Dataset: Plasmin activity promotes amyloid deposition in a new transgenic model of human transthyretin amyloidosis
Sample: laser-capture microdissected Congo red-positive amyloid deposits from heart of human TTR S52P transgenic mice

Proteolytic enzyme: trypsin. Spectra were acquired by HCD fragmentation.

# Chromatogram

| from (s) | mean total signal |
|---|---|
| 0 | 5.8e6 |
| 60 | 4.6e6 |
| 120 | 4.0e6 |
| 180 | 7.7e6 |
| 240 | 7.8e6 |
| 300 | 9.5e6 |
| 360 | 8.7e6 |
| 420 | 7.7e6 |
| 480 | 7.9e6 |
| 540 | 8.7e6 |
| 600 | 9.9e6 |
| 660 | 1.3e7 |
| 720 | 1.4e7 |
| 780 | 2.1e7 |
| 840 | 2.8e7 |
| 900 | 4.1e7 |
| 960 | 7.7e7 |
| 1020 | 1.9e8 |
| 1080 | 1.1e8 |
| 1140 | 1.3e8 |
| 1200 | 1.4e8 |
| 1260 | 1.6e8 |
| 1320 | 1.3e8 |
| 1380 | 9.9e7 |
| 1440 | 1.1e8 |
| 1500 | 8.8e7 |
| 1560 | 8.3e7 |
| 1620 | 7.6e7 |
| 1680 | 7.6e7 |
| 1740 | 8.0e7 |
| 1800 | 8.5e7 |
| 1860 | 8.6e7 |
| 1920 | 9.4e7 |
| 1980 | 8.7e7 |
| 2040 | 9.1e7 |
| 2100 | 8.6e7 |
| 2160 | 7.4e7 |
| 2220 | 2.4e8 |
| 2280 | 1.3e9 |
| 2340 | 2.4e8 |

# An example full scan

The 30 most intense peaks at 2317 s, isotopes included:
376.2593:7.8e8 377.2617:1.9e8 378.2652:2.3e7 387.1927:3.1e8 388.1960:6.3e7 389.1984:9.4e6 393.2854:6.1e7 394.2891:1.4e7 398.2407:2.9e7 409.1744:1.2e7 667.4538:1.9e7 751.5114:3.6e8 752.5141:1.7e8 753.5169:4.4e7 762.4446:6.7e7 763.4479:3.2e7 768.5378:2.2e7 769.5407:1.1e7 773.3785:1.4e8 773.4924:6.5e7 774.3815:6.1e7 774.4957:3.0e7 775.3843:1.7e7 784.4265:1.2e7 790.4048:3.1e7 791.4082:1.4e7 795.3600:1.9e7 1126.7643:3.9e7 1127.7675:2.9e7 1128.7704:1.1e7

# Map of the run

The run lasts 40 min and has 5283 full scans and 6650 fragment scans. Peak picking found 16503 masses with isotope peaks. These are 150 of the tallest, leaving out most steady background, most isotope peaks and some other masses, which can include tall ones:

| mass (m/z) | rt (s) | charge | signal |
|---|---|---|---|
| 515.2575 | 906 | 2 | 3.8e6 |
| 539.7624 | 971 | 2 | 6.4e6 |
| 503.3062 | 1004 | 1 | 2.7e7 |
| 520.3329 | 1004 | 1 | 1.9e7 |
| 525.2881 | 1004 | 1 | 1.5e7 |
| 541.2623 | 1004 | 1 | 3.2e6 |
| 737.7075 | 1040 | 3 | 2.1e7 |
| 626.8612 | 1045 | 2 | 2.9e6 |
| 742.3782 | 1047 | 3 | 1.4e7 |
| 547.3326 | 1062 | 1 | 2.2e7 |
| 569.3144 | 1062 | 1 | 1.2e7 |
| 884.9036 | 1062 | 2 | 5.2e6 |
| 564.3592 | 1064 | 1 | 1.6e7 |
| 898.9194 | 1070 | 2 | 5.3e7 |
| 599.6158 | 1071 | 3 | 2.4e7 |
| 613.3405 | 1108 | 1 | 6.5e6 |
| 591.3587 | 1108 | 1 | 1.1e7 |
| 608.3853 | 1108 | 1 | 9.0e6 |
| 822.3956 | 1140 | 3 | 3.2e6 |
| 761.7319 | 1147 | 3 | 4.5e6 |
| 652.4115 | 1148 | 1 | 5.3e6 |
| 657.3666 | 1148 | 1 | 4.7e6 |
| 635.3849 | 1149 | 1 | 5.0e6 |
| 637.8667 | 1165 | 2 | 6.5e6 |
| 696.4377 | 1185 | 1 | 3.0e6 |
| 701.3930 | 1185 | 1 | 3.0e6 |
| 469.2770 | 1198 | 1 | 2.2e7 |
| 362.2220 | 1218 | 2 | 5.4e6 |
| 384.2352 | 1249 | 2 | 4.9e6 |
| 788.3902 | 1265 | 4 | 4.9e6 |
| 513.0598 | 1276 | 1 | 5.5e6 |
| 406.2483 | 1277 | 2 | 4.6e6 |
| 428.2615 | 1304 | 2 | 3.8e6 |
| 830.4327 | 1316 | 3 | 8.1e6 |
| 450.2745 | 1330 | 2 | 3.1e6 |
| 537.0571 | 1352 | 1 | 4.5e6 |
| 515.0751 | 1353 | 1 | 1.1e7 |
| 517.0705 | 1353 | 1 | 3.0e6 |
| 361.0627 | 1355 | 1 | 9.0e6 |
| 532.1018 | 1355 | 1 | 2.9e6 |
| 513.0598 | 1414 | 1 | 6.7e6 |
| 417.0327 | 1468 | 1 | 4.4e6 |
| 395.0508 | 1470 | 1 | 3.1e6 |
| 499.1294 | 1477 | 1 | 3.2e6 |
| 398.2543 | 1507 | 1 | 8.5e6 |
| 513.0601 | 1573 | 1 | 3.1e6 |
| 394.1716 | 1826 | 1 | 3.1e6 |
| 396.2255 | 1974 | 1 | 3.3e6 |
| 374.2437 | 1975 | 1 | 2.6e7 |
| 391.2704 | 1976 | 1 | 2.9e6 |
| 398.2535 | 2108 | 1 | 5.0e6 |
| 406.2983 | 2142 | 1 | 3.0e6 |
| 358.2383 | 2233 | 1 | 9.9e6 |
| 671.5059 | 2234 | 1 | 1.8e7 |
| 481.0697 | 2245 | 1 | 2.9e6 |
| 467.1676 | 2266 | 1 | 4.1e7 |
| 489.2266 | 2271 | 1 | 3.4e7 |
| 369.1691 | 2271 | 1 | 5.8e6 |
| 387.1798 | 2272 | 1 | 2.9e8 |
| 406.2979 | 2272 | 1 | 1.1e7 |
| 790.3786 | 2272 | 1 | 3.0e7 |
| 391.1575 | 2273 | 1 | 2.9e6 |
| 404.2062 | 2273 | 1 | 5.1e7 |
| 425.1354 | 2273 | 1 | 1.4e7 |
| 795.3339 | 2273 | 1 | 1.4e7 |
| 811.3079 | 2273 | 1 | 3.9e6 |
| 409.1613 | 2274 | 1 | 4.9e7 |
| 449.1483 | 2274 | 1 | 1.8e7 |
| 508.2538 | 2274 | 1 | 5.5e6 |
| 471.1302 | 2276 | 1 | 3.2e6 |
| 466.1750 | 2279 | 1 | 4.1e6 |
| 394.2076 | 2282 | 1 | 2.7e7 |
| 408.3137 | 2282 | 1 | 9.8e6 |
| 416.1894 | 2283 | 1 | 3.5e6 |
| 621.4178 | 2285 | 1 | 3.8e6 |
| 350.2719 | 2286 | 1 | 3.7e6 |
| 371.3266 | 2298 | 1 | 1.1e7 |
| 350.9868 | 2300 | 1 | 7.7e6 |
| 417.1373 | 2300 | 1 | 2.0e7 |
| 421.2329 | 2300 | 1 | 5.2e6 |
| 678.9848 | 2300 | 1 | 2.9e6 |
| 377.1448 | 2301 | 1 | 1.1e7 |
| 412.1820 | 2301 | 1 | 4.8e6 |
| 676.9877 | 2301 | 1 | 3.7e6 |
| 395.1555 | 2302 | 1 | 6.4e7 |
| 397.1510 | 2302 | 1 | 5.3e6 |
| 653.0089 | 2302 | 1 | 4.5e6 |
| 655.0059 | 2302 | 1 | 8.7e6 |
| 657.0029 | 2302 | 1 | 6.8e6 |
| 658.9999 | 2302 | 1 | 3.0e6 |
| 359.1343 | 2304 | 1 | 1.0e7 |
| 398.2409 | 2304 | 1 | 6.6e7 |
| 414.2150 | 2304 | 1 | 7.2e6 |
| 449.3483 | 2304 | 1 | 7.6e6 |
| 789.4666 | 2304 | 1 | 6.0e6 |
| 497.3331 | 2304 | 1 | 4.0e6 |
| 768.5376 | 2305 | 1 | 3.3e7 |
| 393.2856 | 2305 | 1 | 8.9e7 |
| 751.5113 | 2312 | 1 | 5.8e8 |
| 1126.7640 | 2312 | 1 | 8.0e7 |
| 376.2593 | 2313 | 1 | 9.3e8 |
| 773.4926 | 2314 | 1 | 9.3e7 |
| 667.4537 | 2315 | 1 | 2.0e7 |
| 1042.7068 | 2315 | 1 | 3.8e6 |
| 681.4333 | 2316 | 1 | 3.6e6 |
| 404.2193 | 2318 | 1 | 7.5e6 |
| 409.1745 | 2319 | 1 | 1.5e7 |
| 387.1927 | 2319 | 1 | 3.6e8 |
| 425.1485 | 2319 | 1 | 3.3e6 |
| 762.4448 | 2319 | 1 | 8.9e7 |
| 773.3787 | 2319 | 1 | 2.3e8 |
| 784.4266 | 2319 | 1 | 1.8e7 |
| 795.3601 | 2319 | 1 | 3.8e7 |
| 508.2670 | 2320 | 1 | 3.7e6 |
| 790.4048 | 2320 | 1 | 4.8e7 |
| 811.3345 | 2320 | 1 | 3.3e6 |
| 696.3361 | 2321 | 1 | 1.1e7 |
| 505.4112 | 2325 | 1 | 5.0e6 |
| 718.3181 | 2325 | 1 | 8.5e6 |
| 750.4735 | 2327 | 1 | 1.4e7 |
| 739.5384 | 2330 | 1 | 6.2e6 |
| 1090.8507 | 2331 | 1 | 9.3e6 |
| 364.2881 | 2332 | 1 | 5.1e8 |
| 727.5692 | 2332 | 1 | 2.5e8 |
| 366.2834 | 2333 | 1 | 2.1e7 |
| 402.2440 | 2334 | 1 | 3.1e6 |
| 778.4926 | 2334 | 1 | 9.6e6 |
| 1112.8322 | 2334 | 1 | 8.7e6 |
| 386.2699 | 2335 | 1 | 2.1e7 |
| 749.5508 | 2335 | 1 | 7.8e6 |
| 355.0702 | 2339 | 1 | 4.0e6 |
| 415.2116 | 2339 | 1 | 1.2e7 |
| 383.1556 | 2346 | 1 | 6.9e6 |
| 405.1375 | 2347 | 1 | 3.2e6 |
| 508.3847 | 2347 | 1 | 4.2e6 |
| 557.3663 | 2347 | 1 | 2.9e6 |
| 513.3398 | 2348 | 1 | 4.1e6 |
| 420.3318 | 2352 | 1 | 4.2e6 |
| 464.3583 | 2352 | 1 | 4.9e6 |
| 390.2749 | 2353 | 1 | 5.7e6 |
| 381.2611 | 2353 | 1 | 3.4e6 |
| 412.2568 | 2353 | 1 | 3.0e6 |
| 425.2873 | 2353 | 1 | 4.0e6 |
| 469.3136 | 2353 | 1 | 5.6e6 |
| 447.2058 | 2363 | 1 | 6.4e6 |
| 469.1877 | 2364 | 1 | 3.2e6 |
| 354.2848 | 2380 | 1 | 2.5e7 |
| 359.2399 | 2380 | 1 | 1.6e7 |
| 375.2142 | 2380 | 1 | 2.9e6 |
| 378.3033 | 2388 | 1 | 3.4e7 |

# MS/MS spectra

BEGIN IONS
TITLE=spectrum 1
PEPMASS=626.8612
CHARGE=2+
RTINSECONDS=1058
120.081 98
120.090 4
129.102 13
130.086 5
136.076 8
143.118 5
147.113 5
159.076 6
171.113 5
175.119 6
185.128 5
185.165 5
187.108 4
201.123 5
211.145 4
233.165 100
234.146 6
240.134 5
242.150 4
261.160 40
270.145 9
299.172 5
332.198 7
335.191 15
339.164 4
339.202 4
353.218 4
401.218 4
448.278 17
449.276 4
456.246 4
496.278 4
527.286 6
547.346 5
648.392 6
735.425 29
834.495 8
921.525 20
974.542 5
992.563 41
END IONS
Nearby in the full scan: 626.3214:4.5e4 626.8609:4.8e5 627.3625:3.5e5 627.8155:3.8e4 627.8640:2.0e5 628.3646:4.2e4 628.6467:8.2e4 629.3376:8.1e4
First choice: FLASVSTVLTSK (50%) or FIASVSTVLTSK (50%)
Source protein: Hemoglobin subunit alpha (Hba, P01942) (or a close relative)
Ions assigned (first sequence):
immonium F	120.081
y1-H2O	129.102
y1-NH3	130.086
y1	147.113
internal-AS	159.076
internal-LA	185.128
internal-SV	187.108
internal-TV	201.123
a2	233.165
y2	234.146
b2	261.160
b3	332.198
y3	335.191
b4-H2O	401.218
y4	448.278
y5	547.346
y6	648.392
y7	735.425
y8	834.495
y9	921.525
y10	992.563

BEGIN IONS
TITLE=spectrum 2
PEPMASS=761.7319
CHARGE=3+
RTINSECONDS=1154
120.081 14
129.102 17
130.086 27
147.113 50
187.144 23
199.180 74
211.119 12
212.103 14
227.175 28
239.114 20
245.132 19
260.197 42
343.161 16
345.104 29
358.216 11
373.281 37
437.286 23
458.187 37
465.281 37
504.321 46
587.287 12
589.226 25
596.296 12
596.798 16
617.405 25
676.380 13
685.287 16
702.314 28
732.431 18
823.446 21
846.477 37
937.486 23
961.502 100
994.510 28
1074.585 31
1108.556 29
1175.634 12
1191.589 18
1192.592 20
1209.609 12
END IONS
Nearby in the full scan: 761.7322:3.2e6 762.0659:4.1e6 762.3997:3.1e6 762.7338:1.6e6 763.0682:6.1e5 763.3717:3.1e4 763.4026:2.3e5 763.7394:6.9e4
First choice: IITHPNFNGNTLDNDIMLIK (99%)
Source protein: Trypsin (P00761, Sus scrofa), a common contaminant
Ions assigned:
immonium F	120.081
y1-H2O	129.102
y1-NH3	130.086
y1	147.113
y3²⁺	187.144
a2	199.180
internal-TH-CO	211.119
internal-PN	212.103
b2	227.175
internal-TH	239.114
internal-IM	245.132
y2	260.197
internal-LDN	343.161
internal-DND	345.104
internal-IML	358.216
y3	373.281
a4	437.286
internal-LDND	458.187
b4	465.281
y4	504.321
b11-H2O²⁺	596.296
b11-H2O²⁺ isotope	596.798
y5	617.405
b6	676.380
y6	732.431
b7	823.446
y7	846.477
b8	937.486
y8	961.502
b9	994.510
y9	1074.585
b10	1108.556
y10	1175.634
b11-H2O	1191.589
b11-H2O isotope	1192.592
b11	1209.609

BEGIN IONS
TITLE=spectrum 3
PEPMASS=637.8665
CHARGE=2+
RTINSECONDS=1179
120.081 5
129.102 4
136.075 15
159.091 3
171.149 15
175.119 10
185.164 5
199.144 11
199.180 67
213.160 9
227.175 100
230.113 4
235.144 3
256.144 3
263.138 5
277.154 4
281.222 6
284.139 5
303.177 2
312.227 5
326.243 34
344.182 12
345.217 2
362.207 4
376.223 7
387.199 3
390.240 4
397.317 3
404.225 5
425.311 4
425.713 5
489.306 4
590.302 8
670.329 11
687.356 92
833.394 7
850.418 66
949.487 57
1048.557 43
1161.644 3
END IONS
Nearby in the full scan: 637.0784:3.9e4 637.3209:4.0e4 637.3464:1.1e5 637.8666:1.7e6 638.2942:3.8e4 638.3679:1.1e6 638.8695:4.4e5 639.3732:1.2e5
First choice: LLVVYPWTQR (99%)
Source protein: Beta-globin (Hbbt1, A8DUK2) (or a close relative)
Ions assigned:
immonium Y	136.075
immonium W	159.091
internal-VV-CO	171.149
y1	175.119
internal-LV-CO	185.164
internal-VV	199.144
a2	199.180
internal-LV	213.160
b2	227.175
internal-TQ	230.113
internal-VY-CO	235.144
internal-PW-CO	256.144
internal-VY	263.138
internal-PW	284.139
y2	303.177
internal-LVV	312.227
b3	326.243
y5²⁺	344.182
internal-VVY	362.207
y3-NH3	387.199
a4	397.317
y3	404.225
b4	425.311
y6²⁺	425.713
y4	590.302
y5-NH3	670.329
y5	687.356
y6-NH3	833.394
y6	850.418
y7	949.487
y8	1048.557
y9	1161.644

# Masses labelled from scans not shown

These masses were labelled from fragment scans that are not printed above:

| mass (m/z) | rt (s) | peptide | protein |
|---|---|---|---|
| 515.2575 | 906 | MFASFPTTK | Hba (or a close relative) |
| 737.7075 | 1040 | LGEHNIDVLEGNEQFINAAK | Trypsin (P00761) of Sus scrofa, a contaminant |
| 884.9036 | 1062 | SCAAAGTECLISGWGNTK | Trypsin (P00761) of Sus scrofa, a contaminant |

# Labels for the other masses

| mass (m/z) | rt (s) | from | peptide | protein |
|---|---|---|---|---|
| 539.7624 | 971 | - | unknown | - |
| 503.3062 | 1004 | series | probably a PEG-type polymer or detergent, one of a series 44.026 Da apart in neutral mass | - |
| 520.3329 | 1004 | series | probably a PEG-type polymer or detergent, one of a series 44.026 Da apart in neutral mass | - |
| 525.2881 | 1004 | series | probably a PEG-type polymer or detergent, one of a series 44.026 Da apart in neutral mass | - |
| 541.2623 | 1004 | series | probably a PEG-type polymer or detergent, one of a series 44.026 Da apart in neutral mass | - |
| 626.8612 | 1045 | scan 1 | FLASVSTVLTSK (I or L uncertain) | Hba (or a close relative) |
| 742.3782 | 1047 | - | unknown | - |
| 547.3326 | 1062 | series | probably a PEG-type polymer or detergent, one of a series 44.026 Da apart in neutral mass | - |
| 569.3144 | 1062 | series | probably a PEG-type polymer or detergent, one of a series 44.026 Da apart in neutral mass | - |
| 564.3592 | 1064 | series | probably a PEG-type polymer or detergent, one of a series 44.026 Da apart in neutral mass | - |
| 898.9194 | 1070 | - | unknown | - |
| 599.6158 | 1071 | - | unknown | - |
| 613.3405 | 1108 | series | probably a PEG-type polymer or detergent, one of a series 44.026 Da apart in neutral mass | - |
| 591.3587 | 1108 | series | probably a PEG-type polymer or detergent, one of a series 44.026 Da apart in neutral mass | - |
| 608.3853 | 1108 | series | probably a PEG-type polymer or detergent, one of a series 44.026 Da apart in neutral mass | - |
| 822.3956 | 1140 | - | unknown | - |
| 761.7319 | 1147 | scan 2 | IITHPNFNGNTLDNDIMLIK | Trypsin (P00761) of Sus scrofa, a contaminant |
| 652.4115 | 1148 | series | probably a PEG-type polymer or detergent, one of a series 44.026 Da apart in neutral mass | - |
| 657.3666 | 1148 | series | probably a PEG-type polymer or detergent, one of a series 44.026 Da apart in neutral mass | - |
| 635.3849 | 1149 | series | probably a PEG-type polymer or detergent, one of a series 44.026 Da apart in neutral mass | - |
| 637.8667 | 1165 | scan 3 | LLVVYPWTQR | Hbbt1 (or a close relative) |
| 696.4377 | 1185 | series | probably a PEG-type polymer or detergent, one of a series 44.026 Da apart in neutral mass | - |
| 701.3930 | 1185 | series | probably a PEG-type polymer or detergent, one of a series 44.026 Da apart in neutral mass | - |
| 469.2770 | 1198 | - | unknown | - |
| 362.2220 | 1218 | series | probably a PEG-type polymer or detergent, one of a series 44.026 Da apart in neutral mass | - |
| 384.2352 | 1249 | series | probably a PEG-type polymer or detergent, one of a series 44.026 Da apart in neutral mass | - |
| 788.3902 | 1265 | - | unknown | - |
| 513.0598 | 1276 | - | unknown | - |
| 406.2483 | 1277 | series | probably a PEG-type polymer or detergent, one of a series 44.026 Da apart in neutral mass | - |
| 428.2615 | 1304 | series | probably a PEG-type polymer or detergent, one of a series 44.026 Da apart in neutral mass | - |
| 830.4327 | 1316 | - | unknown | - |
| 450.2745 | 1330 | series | probably a PEG-type polymer or detergent, one of a series 44.026 Da apart in neutral mass | - |
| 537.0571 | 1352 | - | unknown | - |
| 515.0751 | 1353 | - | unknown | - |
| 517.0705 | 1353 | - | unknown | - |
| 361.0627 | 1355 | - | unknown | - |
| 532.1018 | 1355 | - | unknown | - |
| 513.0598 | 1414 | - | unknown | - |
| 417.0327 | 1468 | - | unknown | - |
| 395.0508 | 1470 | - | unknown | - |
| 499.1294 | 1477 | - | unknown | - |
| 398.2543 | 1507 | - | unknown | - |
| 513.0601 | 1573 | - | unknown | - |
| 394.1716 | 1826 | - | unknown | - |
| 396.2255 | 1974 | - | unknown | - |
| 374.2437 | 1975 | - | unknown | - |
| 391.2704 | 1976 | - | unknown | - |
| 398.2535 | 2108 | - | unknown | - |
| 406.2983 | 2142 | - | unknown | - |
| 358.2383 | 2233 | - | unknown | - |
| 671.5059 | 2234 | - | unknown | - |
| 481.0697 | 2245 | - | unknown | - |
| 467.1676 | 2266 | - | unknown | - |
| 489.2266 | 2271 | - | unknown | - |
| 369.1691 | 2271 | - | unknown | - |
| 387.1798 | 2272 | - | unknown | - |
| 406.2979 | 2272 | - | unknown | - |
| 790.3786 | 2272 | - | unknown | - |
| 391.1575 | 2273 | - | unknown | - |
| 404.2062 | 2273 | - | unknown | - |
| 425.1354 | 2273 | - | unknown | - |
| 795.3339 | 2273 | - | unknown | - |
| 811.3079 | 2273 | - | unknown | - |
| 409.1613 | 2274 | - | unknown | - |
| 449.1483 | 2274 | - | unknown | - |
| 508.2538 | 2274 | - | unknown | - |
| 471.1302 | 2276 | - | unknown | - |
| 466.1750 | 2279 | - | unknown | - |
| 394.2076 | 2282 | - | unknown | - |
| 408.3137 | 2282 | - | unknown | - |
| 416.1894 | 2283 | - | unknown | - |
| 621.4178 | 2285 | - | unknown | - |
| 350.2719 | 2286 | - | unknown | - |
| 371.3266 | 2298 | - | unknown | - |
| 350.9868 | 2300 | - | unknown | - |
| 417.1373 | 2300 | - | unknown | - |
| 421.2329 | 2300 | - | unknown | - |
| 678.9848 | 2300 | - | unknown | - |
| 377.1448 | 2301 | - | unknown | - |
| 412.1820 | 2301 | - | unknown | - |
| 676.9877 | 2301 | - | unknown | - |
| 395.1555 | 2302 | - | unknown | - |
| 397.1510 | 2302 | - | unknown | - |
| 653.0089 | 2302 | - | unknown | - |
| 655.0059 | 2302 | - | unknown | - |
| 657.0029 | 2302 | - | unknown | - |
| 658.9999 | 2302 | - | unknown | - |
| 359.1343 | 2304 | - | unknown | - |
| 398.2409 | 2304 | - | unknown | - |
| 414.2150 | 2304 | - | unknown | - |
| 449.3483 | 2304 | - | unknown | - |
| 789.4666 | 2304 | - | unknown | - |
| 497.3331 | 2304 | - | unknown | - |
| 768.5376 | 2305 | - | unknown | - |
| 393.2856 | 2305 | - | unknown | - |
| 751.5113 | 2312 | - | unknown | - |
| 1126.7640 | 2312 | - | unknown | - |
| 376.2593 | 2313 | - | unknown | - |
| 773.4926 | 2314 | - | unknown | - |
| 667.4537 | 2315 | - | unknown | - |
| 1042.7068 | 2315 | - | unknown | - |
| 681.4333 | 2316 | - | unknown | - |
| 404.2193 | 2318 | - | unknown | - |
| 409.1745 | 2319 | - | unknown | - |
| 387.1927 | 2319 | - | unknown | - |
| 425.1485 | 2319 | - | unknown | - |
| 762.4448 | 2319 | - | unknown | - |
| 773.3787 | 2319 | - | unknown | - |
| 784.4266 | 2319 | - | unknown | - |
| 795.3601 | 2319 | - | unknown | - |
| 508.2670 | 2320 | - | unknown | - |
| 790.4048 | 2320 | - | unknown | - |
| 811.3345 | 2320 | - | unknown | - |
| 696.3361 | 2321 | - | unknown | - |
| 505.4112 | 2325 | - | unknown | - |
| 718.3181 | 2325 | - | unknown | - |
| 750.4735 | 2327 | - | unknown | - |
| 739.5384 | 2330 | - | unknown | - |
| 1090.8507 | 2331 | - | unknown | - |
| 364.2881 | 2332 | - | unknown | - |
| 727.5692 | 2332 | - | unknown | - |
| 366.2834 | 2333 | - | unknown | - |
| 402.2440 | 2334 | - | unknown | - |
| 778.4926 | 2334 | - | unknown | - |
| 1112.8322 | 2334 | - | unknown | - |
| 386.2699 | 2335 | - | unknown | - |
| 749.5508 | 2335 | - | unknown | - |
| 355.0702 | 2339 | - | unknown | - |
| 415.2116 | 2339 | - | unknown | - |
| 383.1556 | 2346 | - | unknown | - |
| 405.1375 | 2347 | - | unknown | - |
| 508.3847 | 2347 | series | probably a PEG-type polymer or detergent, one of a series 44.026 Da apart in neutral mass | - |
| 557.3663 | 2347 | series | probably a PEG-type polymer or detergent, one of a series 44.026 Da apart in neutral mass | - |
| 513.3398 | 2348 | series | probably a PEG-type polymer or detergent, one of a series 44.026 Da apart in neutral mass | - |
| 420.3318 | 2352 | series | probably a PEG-type polymer or detergent, one of a series 44.026 Da apart in neutral mass | - |
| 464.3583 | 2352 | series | probably a PEG-type polymer or detergent, one of a series 44.026 Da apart in neutral mass | - |
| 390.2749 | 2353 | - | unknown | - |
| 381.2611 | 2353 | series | probably a PEG-type polymer or detergent, one of a series 44.026 Da apart in neutral mass | - |
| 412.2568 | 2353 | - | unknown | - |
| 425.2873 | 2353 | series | probably a PEG-type polymer or detergent, one of a series 44.026 Da apart in neutral mass | - |
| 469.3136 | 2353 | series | probably a PEG-type polymer or detergent, one of a series 44.026 Da apart in neutral mass | - |
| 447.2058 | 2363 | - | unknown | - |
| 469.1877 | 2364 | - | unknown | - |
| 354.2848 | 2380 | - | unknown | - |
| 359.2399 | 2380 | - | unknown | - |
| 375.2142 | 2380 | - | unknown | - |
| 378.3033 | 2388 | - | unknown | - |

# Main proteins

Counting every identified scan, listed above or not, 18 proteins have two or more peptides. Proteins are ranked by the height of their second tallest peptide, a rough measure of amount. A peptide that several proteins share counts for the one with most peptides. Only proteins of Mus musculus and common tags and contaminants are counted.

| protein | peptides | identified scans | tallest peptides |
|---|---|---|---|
| Trypsin (P00761, Sus scrofa), a common contaminant | 11 | 31 | 2.1e7 5.2e6 4.5e6 |
| Hemoglobin subunit alpha (Hba, P01942) | 4 | 10 | 3.8e6 2.9e6 2.1e6 |
| Beta-globin (Hbbt1, A8DUK2) | 3 | 12 | 6.5e6 1.4e6 7.1e5 |
| Keratin, type II cytoskeletal 1 (KRT1, P04264, Homo sapiens), a common contaminant | 7 | 9 | 1.6e6 1.3e6 3.6e5 |
| ATP synthase F(1) complex catalytic subunit beta, mitochondrial (Atp5f1b, P56480) | 9 | 14 | 1.5e6 7.8e5 6.6e5 |
| ATP synthase F(1) complex subunit alpha, mitochondrial (Atp5f1a, Q03265) | 6 | 8 | 7.6e5 6.6e5 5.6e5 |
| Apolipoprotein A-IV (Apoa4, P06728) | 3 | 3 | 7.0e5 6.2e5 3.2e5 |
| Actin, alpha skeletal muscle (Acta1, P68134) (or a close relative) | 3 | 5 | 4.2e5 3.4e5 3.2e5 |
| Keratin, type II cytoskeletal 2 epidermal (KRT2, P35908, Homo sapiens), a common contaminant | 2 | 2 | 4.8e5 3.0e5 |
| ADP/ATP translocase 1 (Slc25a4, P48962) | 3 | 3 | 3.7e5 2.9e5 0 |
| Keratin, type I cytoskeletal 10 (KRT10, P13645, Homo sapiens), a common contaminant | 4 | 4 | 6.8e5 2.8e5 1.3e5 |
| Albumin (Alb, P07724) | 3 | 4 | 3.3e5 2.7e5 2.3e5 |
| Vitronectin (Vtn, P29788) | 3 | 3 | 4.2e5 2.4e5 1.4e5 |
| Keratin, type I cytoskeletal 9 (KRT9, P35527, Homo sapiens), a common contaminant | 2 | 2 | 5.9e5 2.0e5 |
| 3-ketoacyl-CoA thiolase, mitochondrial (Acaa2, Q8BWT1) | 2 | 2 | 8.6e4 6.3e4 |
| Myosin-6 (Myh6, Q02566) | 5 | 5 | 0 0 0 |
| Isocitrate dehydrogenase [NADP], mitochondrial (Idh2, P54071) | 2 | 3 | 0 0 |
| Tropomyosin alpha-1 chain (Tpm1, P58771) | 2 | 2 | 1.1e5 0 |